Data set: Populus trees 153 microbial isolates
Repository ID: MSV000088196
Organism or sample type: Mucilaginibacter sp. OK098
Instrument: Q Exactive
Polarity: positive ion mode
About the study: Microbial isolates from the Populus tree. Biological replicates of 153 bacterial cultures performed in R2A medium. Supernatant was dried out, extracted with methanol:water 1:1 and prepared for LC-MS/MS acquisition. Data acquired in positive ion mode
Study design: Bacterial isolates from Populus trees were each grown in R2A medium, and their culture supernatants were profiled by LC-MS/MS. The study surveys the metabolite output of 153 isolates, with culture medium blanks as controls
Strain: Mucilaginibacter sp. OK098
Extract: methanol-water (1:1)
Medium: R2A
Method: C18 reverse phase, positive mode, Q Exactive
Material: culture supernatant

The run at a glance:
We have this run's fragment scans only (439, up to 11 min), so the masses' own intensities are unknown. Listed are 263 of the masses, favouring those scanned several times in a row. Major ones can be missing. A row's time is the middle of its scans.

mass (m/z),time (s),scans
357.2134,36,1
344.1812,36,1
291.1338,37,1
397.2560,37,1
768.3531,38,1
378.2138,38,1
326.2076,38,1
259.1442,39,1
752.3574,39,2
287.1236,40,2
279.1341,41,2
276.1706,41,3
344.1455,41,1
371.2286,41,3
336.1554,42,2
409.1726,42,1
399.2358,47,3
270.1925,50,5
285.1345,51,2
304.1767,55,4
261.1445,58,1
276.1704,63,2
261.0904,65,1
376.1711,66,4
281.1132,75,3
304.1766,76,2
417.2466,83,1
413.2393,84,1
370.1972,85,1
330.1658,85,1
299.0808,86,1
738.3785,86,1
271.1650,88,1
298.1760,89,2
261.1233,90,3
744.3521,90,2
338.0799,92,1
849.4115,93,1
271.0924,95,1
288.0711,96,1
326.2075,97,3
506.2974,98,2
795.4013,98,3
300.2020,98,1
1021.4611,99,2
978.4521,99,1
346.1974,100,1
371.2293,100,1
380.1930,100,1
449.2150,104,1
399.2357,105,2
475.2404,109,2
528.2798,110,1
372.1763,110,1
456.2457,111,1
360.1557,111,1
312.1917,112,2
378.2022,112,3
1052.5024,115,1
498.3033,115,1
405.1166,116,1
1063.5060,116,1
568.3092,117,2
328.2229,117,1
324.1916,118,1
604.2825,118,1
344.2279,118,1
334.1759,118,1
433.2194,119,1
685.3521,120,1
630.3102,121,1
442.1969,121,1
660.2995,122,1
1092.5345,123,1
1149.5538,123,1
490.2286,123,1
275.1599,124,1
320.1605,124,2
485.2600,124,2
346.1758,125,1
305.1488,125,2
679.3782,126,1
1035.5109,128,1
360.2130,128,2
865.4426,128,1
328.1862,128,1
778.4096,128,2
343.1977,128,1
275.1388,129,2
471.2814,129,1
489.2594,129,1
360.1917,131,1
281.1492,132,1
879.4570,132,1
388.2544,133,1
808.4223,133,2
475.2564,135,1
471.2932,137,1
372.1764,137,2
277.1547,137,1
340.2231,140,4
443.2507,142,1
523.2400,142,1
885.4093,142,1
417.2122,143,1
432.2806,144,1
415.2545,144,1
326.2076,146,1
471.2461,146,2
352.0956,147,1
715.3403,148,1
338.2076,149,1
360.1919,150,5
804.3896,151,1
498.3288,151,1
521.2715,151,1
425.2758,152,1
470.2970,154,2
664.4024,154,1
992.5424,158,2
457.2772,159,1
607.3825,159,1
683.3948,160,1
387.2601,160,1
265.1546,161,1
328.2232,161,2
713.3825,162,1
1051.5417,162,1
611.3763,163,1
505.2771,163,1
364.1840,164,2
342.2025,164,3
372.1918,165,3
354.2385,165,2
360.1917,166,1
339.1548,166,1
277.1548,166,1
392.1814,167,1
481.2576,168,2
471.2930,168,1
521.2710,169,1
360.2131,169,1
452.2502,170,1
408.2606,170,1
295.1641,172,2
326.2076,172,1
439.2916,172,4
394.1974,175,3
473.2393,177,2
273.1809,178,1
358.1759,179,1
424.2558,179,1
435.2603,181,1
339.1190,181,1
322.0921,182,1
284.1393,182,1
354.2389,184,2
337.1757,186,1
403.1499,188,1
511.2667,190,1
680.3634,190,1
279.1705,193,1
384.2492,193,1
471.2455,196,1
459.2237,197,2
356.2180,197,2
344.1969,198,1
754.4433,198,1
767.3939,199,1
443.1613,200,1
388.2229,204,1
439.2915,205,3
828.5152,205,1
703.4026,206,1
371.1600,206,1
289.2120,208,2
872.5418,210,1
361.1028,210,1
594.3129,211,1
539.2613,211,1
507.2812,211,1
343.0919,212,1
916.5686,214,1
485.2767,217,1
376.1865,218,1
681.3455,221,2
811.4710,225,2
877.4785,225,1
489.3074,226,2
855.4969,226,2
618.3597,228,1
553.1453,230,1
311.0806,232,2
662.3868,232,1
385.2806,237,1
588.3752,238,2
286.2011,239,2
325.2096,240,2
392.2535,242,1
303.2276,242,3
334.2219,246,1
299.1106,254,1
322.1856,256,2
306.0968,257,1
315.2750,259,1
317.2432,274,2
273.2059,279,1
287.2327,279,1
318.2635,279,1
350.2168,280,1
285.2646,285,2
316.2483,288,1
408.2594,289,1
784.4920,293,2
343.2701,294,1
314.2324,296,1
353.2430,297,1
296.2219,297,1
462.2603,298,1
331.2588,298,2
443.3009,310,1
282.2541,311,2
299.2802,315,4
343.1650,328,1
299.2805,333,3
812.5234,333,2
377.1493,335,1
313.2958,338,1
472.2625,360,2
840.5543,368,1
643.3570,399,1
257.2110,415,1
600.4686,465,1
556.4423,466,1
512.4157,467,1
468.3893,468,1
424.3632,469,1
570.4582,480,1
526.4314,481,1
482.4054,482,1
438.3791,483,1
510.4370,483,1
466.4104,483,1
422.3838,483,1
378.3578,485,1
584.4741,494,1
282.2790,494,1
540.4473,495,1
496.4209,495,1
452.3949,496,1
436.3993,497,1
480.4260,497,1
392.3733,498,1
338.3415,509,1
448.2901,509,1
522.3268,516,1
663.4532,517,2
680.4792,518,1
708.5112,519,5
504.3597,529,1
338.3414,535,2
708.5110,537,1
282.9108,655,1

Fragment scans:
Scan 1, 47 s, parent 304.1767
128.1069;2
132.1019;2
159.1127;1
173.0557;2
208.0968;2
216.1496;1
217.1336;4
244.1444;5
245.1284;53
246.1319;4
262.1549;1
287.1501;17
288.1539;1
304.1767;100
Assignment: [M+H]+ of C15H21N5O2; probably N=C(N)NCCCC1NC(=O)C(Cc2ccccc2)NC1=O or a near isomer. Likely class: Carboxylic acids and derivatives.
Peaks:
- 217.1336 = C13H17N2O+ loss of C2H5N3O
- 244.1444 = C14H18N3O+ loss of CH4N2O
- 245.1284 = C14H17N2O2+ loss of CH5N3
- 287.1501 = C15H19N4O2+ loss of NH3
- 304.1767 = precursor

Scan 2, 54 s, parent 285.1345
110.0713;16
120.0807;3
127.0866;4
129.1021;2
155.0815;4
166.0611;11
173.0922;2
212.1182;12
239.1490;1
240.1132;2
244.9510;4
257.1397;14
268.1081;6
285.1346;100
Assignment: Tentatively CYCLO(-HIS-PHE), O=C1NC(Cc2cnc[nH]2)C(=O)NC1Cc1ccccc1 or a related isomer (C15H16N4O2, [M+H]+). Likely class: Carboxylic acids and derivatives.
Peaks:
- 110.0713 = C5H8N3+
- 120.0807 = C8H10N+
- 127.0866 = C6H11N2O+
- 155.0815 = C7H11N2O2+
- 166.0611 = C7H8N3O2+
- 212.1182 = C13H14N3+ loss of C2H3NO2
- 240.1132 = C14H14N3O+ loss of CH3NO
- 257.1397 = C14H17N4O+ loss of CO
- 268.1081 = C15H14N3O2+ loss of NH3
- 285.1346 = precursor

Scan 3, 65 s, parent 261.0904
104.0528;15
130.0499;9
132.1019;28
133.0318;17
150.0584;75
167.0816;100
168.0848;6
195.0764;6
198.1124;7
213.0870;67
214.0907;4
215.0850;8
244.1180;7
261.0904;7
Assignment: PyroGlu-Met, C10H16N2O4S, [M+H]+, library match (level 2). SMILES C(=O)(NC(CCSC)C(=O)O)C1CCC(=O)N1. Compound class: Organic acids and derivatives / Carboxylic acids and derivatives.
Peaks:
- 104.0528 = C4H10NS+
- 130.0499 = C5H8NO3+
- 132.1019 = C6H14NO2+
- 133.0318 = C5H9O2S+ (piece *C(CCSC)C(=O)O)
- 150.0584 = C5H12NO2S+ (piece *NC(CCSC)C(=O)O)
- 167.0816 = C8H11N2O2+ loss of C2H6O2S
- 195.0764 = C9H11N2O3+
- 198.1124 = C10H16NO3+ loss of HNOS
- 213.0870 = C9H13N2O4+ loss of CH4S
- 215.0850 = C9H15N2O2S+ loss of CH2O2
- 261.0904 = precursor

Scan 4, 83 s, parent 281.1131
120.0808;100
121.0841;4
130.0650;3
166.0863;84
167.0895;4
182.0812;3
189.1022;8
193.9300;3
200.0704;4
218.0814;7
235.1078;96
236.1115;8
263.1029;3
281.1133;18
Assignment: Tentative: Asp-Phe (C13H16N2O5, [M+H]+), NC(CC(=O)O)C(O)=NC(Cc1ccccc1)C(=O)O, or a close isomer. (Organic acids and derivatives > Carboxylic acids and derivatives).
Peaks:
- 120.0808 = C8H10N+
- 130.0650 = C9H8N+
- 166.0863 = C9H12NO2+
- 200.0704 = C12H10NO2+
- 235.1078 = C12H15N2O3+ loss of CH2O2
- 281.1133 = precursor

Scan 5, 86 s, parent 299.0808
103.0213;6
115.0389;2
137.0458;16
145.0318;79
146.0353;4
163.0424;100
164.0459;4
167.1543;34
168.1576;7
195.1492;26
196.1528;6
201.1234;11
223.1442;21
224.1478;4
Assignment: Tentatively 5'-Methylthioinosine, CSCC1OC(n2cnc3c(=O)[nH]cnc32)C(O)C1O or a related isomer (C11H14N4O4S, [M+H]+).
Peaks:
- 103.0213 = C4H7OS+
- 137.0458 = C5H5N4O+
- 145.0318 = C6H9O2S+
- 163.0424 = C6H11O3S+
Chance of each structure for C11H14N4O4S [M+H]+:
- 5'-Methylthioinosine, CSCC1OC(n2cnc3c(=O)[nH]cnc32)C(O)C1O: 0.25
- CSC1OC(Cn2cnc3c(=O)[nH]cnc32)C(O)C1O: 0.04
- CSC1C(O)C(CO)OC1n1cnc2c(=O)[nH]cnc21: 0.03
- not listed: 0.68

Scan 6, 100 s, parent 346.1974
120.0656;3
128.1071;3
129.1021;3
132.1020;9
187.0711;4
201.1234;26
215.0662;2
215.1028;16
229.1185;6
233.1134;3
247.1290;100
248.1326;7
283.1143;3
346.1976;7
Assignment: Tentatively Ile-Asp-Val, CCC(C)C(N)C(=O)NC(CC(=O)O)C(=O)NC(C(=O)O)C(C)C or a related isomer (C15H27N3O6, [M+H]+). Likely class: Polypeptides.
Peaks:
- 132.1020 = C6H14NO2+
- 187.0711 = C7H11N2O4+
- 201.1234 = C9H17N2O3+
- 215.1028 = C9H15N2O4+
- 229.1185 = C10H17N2O4+
- 247.1290 = C10H19N2O5+ loss of C5H9NO
- 346.1976 = precursor

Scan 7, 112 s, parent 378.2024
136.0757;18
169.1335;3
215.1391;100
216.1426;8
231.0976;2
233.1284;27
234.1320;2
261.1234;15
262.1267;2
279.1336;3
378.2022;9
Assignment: [M+H]+ of C19H27N3O5; probably Tyr-Pro-Val, CC(C)C(NC(=O)C1CCCN1C(=O)C(N)Cc1ccc(O)cc1)C(=O)O or a near isomer. Likely class: Carboxylic acids and derivatives.
Peaks:
- 136.0757 = C8H10NO+
- 215.1391 = C10H19N2O3+
- 233.1284 = C13H17N2O2+
- 261.1234 = C14H17N2O3+
- 378.2022 = precursor

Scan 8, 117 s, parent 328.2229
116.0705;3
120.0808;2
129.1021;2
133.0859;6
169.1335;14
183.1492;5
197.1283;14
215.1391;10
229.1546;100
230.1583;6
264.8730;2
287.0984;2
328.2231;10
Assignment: Tentatively Diprotin B, CC(C)CC(NC(=O)C1CCCN1C(=O)C(N)C(C)C)C(=O)O or a related isomer (C16H29N3O4, [M+H]+). Likely class: Carboxylic acids and derivatives.
Peaks:
- 169.1335 = C9H17N2O+
- 183.1492 = C10H19N2O+
- 197.1283 = C10H17N2O2+
- 215.1391 = C10H19N2O3+
- 229.1546 = C11H21N2O3+ loss of C5H9NO
- 328.2231 = precursor
Chance of each structure for C16H29N3O4 [M+H]+:
- Diprotin B, CC(C)CC(NC(=O)C1CCCN1C(=O)C(N)C(C)C)C(=O)O: 0.39
- CCC(C)C(NC(=O)C1CCCN1C(=O)C(N)C(C)C)C(=O)O: 0.31
- not listed: 0.30

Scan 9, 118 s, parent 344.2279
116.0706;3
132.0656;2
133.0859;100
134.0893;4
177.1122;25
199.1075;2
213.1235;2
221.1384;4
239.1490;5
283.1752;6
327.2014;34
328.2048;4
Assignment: Likely heptaethylene glycol, OCCOCCOCCOCCOCCOCCOCCO (C14H30O8, [M+NH4]+). Likely class: Organooxygen compounds.
Peaks:
- 133.0859 = C6H13O3+ (piece *CCOCCOCCO)
- 177.1122 = C8H17O4+ (piece *CCOCCOCCOCCO)
- 239.1490 = C10H23O6+ (piece *OCCOCCOCCOCCOCCO)
- 283.1752 = C12H27O7+ (piece *OCCOCCOCCOCCOCCOCCO)
- 327.2014 = C14H31O8+ loss of NH3
Chance of each structure for C14H30O8 [M+NH4]+:
- heptaethylene glycol, OCCOCCOCCOCCOCCOCCOCCO: 0.80
- not listed: 0.20

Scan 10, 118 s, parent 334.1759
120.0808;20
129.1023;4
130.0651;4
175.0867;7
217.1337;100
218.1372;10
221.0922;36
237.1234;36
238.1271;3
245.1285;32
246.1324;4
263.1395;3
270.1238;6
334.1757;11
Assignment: Tentatively Pro-Phe-Ala, CC(NC(=O)C(Cc1ccccc1)NC(=O)C1CCCN1)C(=O)O or a related isomer (C17H23N3O4, [M+H]+). Likely class: Polypeptides.
Peaks:
- 120.0808 = C8H10N+
- 129.1023 = C6H13N2O+
- 175.0867 = C10H11N2O+
- 217.1337 = C13H17N2O+
- 221.0922 = C11H13N2O3+
- 237.1234 = C12H17N2O3+ loss of C5H7NO
- 245.1285 = C14H17N2O2+ loss of C3H7NO2
- 270.1238 = C15H16N3O2+
- 334.1757 = precursor
Chance of each structure for C17H23N3O4 [M+H]+:
- Pro-Phe-Ala, CC(NC(=O)C(Cc1ccccc1)NC(=O)C1CCCN1)C(=O)O: 0.37
- not listed: 0.63

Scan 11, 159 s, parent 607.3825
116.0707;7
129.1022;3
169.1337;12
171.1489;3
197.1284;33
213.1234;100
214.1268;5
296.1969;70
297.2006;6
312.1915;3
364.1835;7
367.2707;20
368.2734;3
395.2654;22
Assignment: Tentatively CC(C)C(NC(=O)C1CCCN1)C(=O)NC(C(=O)NC(C(=O)N1CCCC1C(=O)N1CCCC1C(=O)O)C(C)C)C(C)C or a related isomer (C30H50N6O7, [M+H]+). Likely class: Polypeptides.
Peaks:
- 116.0707 = C5H10NO2+
- 169.1337 = C9H17N2O+
- 197.1284 = C10H17N2O2+
- 213.1234 = C10H17N2O3+
- 296.1969 = C15H26N3O3+
- 364.1835 = C13H26N5O7+
- 395.2654 = C20H35N4O4+

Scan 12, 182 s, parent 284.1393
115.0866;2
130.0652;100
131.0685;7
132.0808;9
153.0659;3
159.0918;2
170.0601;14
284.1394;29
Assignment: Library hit: cyclo(L-Trp-L-Pro); C16H17N3O2; [M+H]+; O=C1NC(Cc2c[nH]c3ccccc23)C(=O)N2CCCC12. Belongs to Organic acids and derivatives > Carboxylic acids and derivatives.
Peaks:
- 115.0866 = C5H11N2O+
- 130.0652 = C9H8N+ indolylmethyl (quinolinium)
- 132.0808 = C9H10N+ (piece *Cc1c[nH]c2ccccc12)
- 153.0659 = C7H9N2O2+ (piece *C1NC(=O)C2CCCN2C1=O)
- 159.0918 = C10H11N2+ tryptophan immonium
- 170.0601 = C11H8NO+
- 284.1394 = precursor

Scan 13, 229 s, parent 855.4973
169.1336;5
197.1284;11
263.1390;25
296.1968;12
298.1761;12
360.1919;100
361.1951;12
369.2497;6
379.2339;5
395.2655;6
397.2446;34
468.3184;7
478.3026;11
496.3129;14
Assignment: Tentatively CC(C)C(NC(=O)C(NC(=O)C1CCCN1C(=O)C(N)C(C)O)C(C)C)C(=O)NC(C(=O)N1CCCC1C(=O)N1CCCC1C(=O)NC(Cc1ccccc1)C(=O)O)C(C)C or a related isomer (C43H66N8O10, [M+H]+). Likely class: Polypeptides.
Peaks:
- 169.1336 = C9H17N2O+
- 197.1284 = C10H17N2O2+
- 263.1390 = C14H19N2O3+
- 296.1968 = C15H26N3O3+
- 298.1761 = C14H24N3O4+
- 360.1919 = C19H26N3O4+

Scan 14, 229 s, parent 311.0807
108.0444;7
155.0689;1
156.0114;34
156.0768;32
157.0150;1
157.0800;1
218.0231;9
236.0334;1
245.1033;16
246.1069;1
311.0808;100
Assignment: C12H14N4O4S, seen as [M+H]+. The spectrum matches Sulfadimethoxine, COc1cc(NS(=O)(=O)c2ccc(N)cc2)nc(OC)n1 (MSI level 2). Compound class: Benzene and substituted derivatives.
Peaks:
- 108.0444 = C6H6NO+
- 156.0114 = C6H6NO2S+ (piece *S(=O)(=O)c1ccc(N)cc1)
- 156.0768 = C6H10N3O2+ (piece *Nc1cc(OC)nc(OC)n1)
- 218.0231 = C6H8N3O4S+ (piece *S(=O)(=O)Nc1cc(OC)nc(OC)n1)
- 245.1033 = C12H13N4O2+ loss of H2O2S
- 311.0808 = precursor

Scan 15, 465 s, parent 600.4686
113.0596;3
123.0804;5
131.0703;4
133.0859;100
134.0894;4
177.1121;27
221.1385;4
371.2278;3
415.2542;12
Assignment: [M+NH4]+ of C30H62O10; probably Polidocanol, CCCCCCCCCCCCOCCOCCOCCOCCOCCOCCOCCOCCOCCO or a near isomer. Likely class: Organooxygen compounds.
Peaks:
- 123.0804 = C8H11O+
- 133.0859 = C6H13O3+
- 177.1121 = C8H17O4+
- 415.2542 = C18H39O10+

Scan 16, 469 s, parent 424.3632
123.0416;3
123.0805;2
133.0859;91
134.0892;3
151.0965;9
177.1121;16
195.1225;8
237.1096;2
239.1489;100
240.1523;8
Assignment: [M+NH4]+ of C22H46O6; probably Laureth-5, CCCCCCCCCCCCOCCOCCOCCOCCOCCO or a near isomer. Likely class: Organooxygen compounds.
Peaks:
- 151.0965 = C6H15O4+
- 195.1225 = C8H19O5+
- 239.1489 = C10H23O6+
Chance of each structure for C22H46O6 [M+NH4]+:
- Laureth-5, CCCCCCCCCCCCOCCOCCOCCOCCOCCO: 0.44
- CCCCCCCCCCC(C)OCCOCCOCCOCCOCCO: 0.17
- CCCCCCCCCC(CC)OCCOCCOCCOCCOCCO: 0.04
- CCCCCCCC(CCCC)OCCOCCOCCOCCOCCO: 0.03
- not listed: 0.32

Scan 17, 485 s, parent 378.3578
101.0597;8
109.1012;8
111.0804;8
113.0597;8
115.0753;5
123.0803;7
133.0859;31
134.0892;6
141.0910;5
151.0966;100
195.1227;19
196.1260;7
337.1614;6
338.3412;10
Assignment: Tentatively 2-[2-(2-pentadecoxyethoxy)ethoxy]ethanol, CCCCCCCCCCCCCCCOCCOCCOCCO or a related isomer (C21H44O4, [M+NH4]+).
Peaks:
- 101.0597 = C5H9O2+
- 109.1012 = C8H13+
- 111.0804 = C7H11O+
- 113.0597 = C6H9O2+
- 115.0753 = C6H11O2+
- 123.0803 = C8H11O+
- 141.0910 = C8H13O2+
- 151.0966 = C6H15O4+

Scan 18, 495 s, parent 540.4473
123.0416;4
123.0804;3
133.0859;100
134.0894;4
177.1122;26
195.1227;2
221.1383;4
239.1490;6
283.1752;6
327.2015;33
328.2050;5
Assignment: Tentatively CCCCCCCCCCCCCCOCCOCCOCCOCCOCCOCCOCCO or a related isomer (C28H58O8, [M+NH4]+). Likely class: Organooxygen compounds.
Peaks:
- 239.1490 = C10H23O6+
- 283.1752 = C12H27O7+
- 327.2015 = C14H31O8+

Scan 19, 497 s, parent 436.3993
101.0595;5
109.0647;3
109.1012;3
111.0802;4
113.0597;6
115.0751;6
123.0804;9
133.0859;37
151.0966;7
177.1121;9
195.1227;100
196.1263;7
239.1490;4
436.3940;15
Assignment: Tentatively 2-[2-[2-(2-hexadecoxyethoxy)ethoxy]ethoxy]ethanol, CCCCCCCCCCCCCCCCOCCOCCOCCOCCO or a related isomer (C24H50O5, [M+NH4]+). Likely class: Organooxygen compounds.
Peaks:
- 101.0595 = C5H9O2+
- 111.0802 = C7H11O+
- 113.0597 = C6H9O2+
- 115.0751 = C6H11O2+
- 123.0804 = C8H11O+
- 151.0966 = C6H15O4+
- 195.1227 = C8H19O5+

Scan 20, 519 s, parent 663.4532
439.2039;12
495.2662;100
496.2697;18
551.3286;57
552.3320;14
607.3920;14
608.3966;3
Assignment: Likely Tris(2,4-di-tert-butylphenyl)phosphate, CC(C)(C)c1ccc(OP(=O)(Oc2ccc(C(C)(C)C)cc2C(C)(C)C)Oc2ccc(C(C)(C)C)cc2C(C)(C)C)c(C(C)(C)C)c1 (C42H63O4P, [M+H]+). Likely class: Organic phosphoric acids and derivatives.
Peaks:
- 439.2039 = C26H32O4P+
- 495.2662 = C30H40O4P+
- 551.3286 = C34H48O4P+
- 607.3920 = C38H56O4P+ loss of C4H8
Chance of each structure for C42H63O4P [M+H]+:
- Tris(2,4-di-tert-butylphenyl)phosphate, CC(C)(C)c1ccc(OP(=O)(Oc2ccc(C(C)(C)C)cc2C(C)(C)C)Oc2ccc(C(C)(C)C)cc2C(C)(C)C)c(C(C)(C)C)c1: 0.83
- not listed: 0.17

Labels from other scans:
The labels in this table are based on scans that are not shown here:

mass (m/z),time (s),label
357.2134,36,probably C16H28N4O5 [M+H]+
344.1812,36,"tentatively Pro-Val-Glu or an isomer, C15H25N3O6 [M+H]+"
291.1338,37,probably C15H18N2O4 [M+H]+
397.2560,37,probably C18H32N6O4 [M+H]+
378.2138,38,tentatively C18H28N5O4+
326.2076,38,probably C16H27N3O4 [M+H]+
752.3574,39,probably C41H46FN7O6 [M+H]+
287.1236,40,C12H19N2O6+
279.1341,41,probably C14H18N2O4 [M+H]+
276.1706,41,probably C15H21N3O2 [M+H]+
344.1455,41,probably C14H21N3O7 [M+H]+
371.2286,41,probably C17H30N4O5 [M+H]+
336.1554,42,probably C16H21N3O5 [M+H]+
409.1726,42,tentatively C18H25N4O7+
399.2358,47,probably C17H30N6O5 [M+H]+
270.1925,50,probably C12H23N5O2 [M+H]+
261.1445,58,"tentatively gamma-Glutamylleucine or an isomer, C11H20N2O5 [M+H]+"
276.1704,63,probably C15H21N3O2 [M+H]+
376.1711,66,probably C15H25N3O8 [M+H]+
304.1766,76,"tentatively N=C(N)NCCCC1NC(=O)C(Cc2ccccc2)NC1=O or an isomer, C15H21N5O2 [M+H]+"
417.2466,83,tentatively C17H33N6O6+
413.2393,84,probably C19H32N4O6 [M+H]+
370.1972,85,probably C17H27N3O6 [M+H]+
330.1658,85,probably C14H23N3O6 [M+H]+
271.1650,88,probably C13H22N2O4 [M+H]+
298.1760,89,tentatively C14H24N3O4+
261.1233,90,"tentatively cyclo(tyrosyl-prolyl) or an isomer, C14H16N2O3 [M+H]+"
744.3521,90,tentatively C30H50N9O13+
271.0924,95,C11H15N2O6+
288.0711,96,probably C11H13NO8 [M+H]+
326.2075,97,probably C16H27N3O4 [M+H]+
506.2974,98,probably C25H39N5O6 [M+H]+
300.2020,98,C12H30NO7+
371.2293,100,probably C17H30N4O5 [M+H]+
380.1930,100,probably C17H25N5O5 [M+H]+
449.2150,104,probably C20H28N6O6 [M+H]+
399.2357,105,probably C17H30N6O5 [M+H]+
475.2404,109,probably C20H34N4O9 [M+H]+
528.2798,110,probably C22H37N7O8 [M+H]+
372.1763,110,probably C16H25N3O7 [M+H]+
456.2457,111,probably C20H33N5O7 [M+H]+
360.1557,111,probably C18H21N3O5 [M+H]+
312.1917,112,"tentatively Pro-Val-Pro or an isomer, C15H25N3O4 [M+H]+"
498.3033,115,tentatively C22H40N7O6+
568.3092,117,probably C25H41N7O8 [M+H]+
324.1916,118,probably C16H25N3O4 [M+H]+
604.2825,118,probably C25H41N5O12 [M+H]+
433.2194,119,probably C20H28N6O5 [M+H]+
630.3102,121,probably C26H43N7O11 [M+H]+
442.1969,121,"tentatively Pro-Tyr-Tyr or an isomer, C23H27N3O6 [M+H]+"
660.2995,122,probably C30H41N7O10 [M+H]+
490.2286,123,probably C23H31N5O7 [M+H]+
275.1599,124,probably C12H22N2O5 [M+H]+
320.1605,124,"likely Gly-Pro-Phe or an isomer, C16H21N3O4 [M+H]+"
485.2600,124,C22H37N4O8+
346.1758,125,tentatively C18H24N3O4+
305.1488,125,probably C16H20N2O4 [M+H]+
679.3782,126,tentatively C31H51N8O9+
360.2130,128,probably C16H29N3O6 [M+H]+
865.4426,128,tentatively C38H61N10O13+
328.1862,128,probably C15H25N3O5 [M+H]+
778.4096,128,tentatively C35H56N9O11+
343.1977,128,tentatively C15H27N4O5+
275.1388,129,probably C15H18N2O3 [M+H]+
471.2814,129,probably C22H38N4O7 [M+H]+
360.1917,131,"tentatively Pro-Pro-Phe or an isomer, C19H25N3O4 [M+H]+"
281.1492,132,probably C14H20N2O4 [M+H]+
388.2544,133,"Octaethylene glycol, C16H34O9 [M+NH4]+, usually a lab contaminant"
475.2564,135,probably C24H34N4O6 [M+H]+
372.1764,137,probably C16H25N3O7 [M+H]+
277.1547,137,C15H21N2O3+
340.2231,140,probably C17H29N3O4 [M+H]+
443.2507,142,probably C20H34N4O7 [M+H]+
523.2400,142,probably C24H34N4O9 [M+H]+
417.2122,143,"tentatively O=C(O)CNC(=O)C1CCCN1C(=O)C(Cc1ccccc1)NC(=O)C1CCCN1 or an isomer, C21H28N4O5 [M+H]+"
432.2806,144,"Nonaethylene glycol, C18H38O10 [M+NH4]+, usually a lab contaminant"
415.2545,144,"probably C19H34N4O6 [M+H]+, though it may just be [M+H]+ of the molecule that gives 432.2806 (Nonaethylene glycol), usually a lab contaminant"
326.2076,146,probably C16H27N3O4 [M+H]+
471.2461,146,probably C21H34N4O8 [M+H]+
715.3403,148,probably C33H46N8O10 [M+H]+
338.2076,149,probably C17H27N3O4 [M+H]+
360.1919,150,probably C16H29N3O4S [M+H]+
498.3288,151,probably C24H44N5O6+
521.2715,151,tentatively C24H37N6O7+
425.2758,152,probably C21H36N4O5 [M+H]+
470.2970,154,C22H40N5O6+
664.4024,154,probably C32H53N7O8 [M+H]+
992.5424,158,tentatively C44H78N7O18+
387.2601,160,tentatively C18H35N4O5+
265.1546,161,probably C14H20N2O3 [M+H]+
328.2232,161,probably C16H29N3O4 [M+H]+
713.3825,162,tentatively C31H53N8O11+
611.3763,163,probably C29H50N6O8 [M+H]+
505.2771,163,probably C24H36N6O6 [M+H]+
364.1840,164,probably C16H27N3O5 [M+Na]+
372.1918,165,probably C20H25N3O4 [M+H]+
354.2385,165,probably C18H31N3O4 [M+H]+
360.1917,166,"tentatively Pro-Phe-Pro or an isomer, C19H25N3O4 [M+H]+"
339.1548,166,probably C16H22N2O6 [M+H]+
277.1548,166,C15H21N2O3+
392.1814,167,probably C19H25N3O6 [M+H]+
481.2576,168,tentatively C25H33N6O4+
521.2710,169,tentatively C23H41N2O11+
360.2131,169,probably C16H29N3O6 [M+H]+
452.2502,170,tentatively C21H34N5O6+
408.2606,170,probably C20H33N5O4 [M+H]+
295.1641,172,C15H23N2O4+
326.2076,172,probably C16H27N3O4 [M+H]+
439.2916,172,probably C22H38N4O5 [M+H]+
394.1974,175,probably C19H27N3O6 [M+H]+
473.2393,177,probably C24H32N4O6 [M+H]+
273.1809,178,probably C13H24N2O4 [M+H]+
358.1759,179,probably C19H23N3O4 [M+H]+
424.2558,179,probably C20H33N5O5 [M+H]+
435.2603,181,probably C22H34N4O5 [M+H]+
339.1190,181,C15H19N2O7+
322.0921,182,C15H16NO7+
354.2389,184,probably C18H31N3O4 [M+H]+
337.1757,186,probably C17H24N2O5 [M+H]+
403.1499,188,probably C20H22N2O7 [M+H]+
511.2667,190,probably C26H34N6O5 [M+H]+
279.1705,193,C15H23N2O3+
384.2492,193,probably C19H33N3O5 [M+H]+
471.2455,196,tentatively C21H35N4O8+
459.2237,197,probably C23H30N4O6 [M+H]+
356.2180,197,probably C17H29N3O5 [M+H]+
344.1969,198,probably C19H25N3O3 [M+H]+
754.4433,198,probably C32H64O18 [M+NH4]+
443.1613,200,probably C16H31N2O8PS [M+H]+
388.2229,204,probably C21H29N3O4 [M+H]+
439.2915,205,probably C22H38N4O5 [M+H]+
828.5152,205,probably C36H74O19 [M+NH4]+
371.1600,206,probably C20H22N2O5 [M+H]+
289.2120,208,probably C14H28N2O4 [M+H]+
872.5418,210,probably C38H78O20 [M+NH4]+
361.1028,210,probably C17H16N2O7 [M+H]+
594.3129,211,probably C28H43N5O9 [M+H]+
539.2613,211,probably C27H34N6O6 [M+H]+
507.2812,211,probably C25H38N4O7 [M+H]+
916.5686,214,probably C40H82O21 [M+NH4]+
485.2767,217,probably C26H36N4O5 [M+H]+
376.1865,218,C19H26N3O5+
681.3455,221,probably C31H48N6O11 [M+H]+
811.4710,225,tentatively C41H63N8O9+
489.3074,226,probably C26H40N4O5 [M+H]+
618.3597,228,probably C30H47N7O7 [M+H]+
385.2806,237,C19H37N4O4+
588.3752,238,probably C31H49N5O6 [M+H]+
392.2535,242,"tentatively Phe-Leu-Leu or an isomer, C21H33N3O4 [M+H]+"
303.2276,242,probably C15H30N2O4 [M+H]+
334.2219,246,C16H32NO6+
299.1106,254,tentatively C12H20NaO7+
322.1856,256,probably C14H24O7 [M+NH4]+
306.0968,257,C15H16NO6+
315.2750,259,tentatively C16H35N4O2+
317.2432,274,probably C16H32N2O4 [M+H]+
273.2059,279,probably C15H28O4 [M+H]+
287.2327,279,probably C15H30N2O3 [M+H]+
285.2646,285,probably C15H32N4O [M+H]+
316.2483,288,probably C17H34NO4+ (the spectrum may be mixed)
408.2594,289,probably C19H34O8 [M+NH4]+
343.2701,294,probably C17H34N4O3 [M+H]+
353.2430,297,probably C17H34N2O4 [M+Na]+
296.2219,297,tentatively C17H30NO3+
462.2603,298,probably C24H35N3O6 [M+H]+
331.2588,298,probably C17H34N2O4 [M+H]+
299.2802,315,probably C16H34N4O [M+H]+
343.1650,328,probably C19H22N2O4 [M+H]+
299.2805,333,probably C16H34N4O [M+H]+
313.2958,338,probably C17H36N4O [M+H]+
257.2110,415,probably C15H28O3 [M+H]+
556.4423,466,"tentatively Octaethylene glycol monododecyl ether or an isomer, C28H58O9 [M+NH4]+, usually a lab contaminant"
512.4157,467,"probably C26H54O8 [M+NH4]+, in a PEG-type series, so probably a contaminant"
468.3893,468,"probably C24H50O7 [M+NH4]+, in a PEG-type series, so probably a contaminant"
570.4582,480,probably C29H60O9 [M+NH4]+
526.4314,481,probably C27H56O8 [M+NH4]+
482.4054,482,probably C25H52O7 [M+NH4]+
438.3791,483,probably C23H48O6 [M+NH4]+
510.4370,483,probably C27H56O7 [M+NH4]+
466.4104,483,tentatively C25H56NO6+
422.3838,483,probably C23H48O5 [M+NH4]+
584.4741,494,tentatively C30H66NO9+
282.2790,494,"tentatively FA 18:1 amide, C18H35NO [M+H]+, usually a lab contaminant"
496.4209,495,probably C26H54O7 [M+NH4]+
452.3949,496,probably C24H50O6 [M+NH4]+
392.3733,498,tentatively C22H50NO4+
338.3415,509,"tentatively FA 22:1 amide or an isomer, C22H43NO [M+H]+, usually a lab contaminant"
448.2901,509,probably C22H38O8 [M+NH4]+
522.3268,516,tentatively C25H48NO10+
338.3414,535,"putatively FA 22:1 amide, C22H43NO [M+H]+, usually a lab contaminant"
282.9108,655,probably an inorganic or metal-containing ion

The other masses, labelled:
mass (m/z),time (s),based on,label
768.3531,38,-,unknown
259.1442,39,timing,probably [M+H-NH3]+ of the molecule that gives 276.1706 (C15H21N3O2)
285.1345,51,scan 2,"tentatively CYCLO(-HIS-PHE) or an isomer, C15H16N4O2 [M+H]+"
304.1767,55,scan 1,"likely N=C(N)NCCCC1NC(=O)C(Cc2ccccc2)NC1=O or an isomer, C15H21N5O2 [M+H]+"
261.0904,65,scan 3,"putatively PyroGlu-Met, C10H16N2O4S [M+H]+"
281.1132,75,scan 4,"tentatively Asp-Phe or an isomer, C13H16N2O5 [M+H]+"
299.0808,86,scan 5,"tentatively 5'-Methylthioinosine or an isomer, C11H14N4O4S [M+H]+"
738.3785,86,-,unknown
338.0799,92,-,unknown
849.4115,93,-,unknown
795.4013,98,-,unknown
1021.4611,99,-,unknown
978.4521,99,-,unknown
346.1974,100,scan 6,"tentatively Ile-Asp-Val or an isomer, C15H27N3O6 [M+H]+"
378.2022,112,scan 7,"likely Tyr-Pro-Val or an isomer, C19H27N3O5 [M+H]+"
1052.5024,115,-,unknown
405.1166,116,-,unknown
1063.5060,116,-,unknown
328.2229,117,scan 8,"tentatively Diprotin B or an isomer, C16H29N3O4 [M+H]+"
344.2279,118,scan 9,"likely heptaethylene glycol, C14H30O8 [M+NH4]+, usually a lab contaminant"
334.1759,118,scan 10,"tentatively Pro-Phe-Ala or an isomer, C17H23N3O4 [M+H]+"
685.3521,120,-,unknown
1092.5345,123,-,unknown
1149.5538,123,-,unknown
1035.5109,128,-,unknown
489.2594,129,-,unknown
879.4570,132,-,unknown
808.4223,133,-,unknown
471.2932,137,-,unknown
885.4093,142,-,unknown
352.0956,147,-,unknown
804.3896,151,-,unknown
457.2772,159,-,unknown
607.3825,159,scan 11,"tentatively CC(C)C(NC(=O)C1CCCN1)C(=O)NC(C(=O)NC(C(=O)N1CCCC1C(=O)N1CCCC1C(=O)O)C(C)C)C(C)C or an isomer, C30H50N6O7 [M+H]+"
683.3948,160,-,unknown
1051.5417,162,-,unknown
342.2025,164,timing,probably [M+H]+ of the molecule that gives 364.1840 (C16H27N3O5)
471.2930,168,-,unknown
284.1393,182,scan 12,"putatively cyclo(L-Trp-L-Pro), C16H17N3O2 [M+H]+"
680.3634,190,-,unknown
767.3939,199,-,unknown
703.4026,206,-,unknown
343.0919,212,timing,probably [M+H-H2O]+ of the molecule that gives 361.1028 (C17H16N2O7)
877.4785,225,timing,probably [M+Na]+ of the molecule that gives 855.4969 (C43H66N8O10)
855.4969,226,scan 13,"tentatively CC(C)C(NC(=O)C(NC(=O)C1CCCN1C(=O)C(N)C(C)O)C(C)C)C(=O)NC(C(=O)N1CCCC1C(=O)N1CCCC1C(=O)NC(Cc1ccccc1)C(=O)O)C(C)C or an isomer, C43H66N8O10 [M+H]+"
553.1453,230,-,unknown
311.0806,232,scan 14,"putatively Sulfadimethoxine, C12H14N4O4S [M+H]+, often an added standard"
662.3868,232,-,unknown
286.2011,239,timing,probably [M+H-NH3]+ of the molecule that gives 303.2276 (C15H30N2O4)
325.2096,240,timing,probably [M+Na]+ of the molecule that gives 303.2276 (C15H30N2O4)
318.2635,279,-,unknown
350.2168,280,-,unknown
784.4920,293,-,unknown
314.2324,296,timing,probably [M+H-NH3]+ of the molecule that gives 331.2588 (C17H34N2O4)
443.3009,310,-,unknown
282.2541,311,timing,probably [M+H-NH3]+ of the molecule that gives 299.2802 (C16H34N4O)
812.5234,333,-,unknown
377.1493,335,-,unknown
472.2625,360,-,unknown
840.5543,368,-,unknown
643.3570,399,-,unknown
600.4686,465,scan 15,"likely Polidocanol or an isomer, C30H62O10 [M+NH4]+, usually a lab contaminant"
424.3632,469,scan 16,"likely Laureth-5 or an isomer, C22H46O6 [M+NH4]+, usually a lab contaminant"
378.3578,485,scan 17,"tentatively 2-[2-(2-pentadecoxyethoxy)ethoxy]ethanol or an isomer, C21H44O4 [M+NH4]+, usually a lab contaminant"
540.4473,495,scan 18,"tentatively CCCCCCCCCCCCCCOCCOCCOCCOCCOCCOCCOCCO or an isomer, C28H58O8 [M+NH4]+, usually a lab contaminant"
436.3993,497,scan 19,"tentatively 2-[2-[2-(2-hexadecoxyethoxy)ethoxy]ethoxy]ethanol or an isomer, C24H50O5 [M+NH4]+, usually a lab contaminant"
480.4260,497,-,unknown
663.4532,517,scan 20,"likely Tris(2,4-di-tert-butylphenyl)phosphate, C42H63O4P [M+H]+, usually a lab contaminant"
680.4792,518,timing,"probably [M+NH4]+ of the molecule that gives 663.4532 (likely Tris(2,4-di-tert-butylphenyl)phosphate), usually a lab contaminant"
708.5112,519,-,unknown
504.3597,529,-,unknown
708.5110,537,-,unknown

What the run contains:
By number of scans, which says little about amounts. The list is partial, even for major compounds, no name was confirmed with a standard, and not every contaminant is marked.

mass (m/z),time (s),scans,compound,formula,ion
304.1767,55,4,likely N=C(N)NCCCC1NC(=O)C(Cc2ccccc2)NC1=O or an isomer,C15H21N5O2,[M+H]+
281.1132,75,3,tentatively Asp-Phe or an isomer,C13H16N2O5,[M+H]+
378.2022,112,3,likely Tyr-Pro-Val or an isomer,C19H27N3O5,[M+H]+
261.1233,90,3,tentatively cyclo(tyrosyl-prolyl) or an isomer,C14H16N2O3,[M+H]+
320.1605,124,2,likely Gly-Pro-Phe or an isomer,C16H21N3O4,[M+H]+
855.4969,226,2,tentatively CC(C)C(NC(=O)C(NC(=O)C1CCCN1C(=O)C(N)C(C)O)C(C)C)C(=O)NC(C(=O)N1CCCC1C(=O)N1CCCC1C(=O)NC(Cc1ccccc1)C(=O)O)C(C)C or an isomer,C43H66N8O10,[M+H]+
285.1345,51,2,tentatively CYCLO(-HIS-PHE) or an isomer,C15H16N4O2,[M+H]+
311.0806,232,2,"putatively Sulfadimethoxine, often an added standard",C12H14N4O4S,[M+H]+
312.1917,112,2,tentatively Pro-Val-Pro or an isomer,C15H25N3O4,[M+H]+
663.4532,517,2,"likely Tris(2,4-di-tert-butylphenyl)phosphate, usually a lab contaminant",C42H63O4P,[M+H]+
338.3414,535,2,"putatively FA 22:1 amide, usually a lab contaminant",C22H43NO,[M+H]+
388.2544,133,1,"Octaethylene glycol, usually a lab contaminant",C16H34O9,[M+NH4]+
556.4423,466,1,"tentatively Octaethylene glycol monododecyl ether or an isomer, usually a lab contaminant",C28H58O9,[M+NH4]+
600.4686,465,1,"likely Polidocanol or an isomer, usually a lab contaminant",C30H62O10,[M+NH4]+
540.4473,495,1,"tentatively CCCCCCCCCCCCCCOCCOCCOCCOCCOCCOCCOCCO or an isomer, usually a lab contaminant",C28H58O8,[M+NH4]+
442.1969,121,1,tentatively Pro-Tyr-Tyr or an isomer,C23H27N3O6,[M+H]+
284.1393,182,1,putatively cyclo(L-Trp-L-Pro),C16H17N3O2,[M+H]+
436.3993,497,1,"tentatively 2-[2-[2-(2-hexadecoxyethoxy)ethoxy]ethoxy]ethanol or an isomer, usually a lab contaminant",C24H50O5,[M+NH4]+
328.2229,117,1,tentatively Diprotin B or an isomer,C16H29N3O4,[M+H]+
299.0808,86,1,tentatively 5'-Methylthioinosine or an isomer,C11H14N4O4S,[M+H]+
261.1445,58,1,tentatively gamma-Glutamylleucine or an isomer,C11H20N2O5,[M+H]+
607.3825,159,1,tentatively CC(C)C(NC(=O)C1CCCN1)C(=O)NC(C(=O)NC(C(=O)N1CCCC1C(=O)N1CCCC1C(=O)O)C(C)C)C(C)C or an isomer,C30H50N6O7,[M+H]+
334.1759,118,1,tentatively Pro-Phe-Ala or an isomer,C17H23N3O4,[M+H]+
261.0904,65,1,putatively PyroGlu-Met,C10H16N2O4S,[M+H]+
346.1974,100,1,tentatively Ile-Asp-Val or an isomer,C15H27N3O6,[M+H]+
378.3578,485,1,"tentatively 2-[2-(2-pentadecoxyethoxy)ethoxy]ethanol or an isomer, usually a lab contaminant",C21H44O4,[M+NH4]+
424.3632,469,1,"likely Laureth-5 or an isomer, usually a lab contaminant",C22H46O6,[M+NH4]+
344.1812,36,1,tentatively Pro-Val-Glu or an isomer,C15H25N3O6,[M+H]+
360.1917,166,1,tentatively Pro-Phe-Pro or an isomer,C19H25N3O4,[M+H]+
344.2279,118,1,"likely heptaethylene glycol, usually a lab contaminant",C14H30O8,[M+NH4]+
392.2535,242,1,tentatively Phe-Leu-Leu or an isomer,C21H33N3O4,[M+H]+
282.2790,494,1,"tentatively FA 18:1 amide, usually a lab contaminant",C18H35NO,[M+H]+
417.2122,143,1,tentatively O=C(O)CNC(=O)C1CCCN1C(=O)C(Cc1ccccc1)NC(=O)C1CCCN1 or an isomer,C21H28N4O5,[M+H]+
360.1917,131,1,tentatively Pro-Pro-Phe or an isomer,C19H25N3O4,[M+H]+
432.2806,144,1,"Nonaethylene glycol, usually a lab contaminant",C18H38O10,[M+NH4]+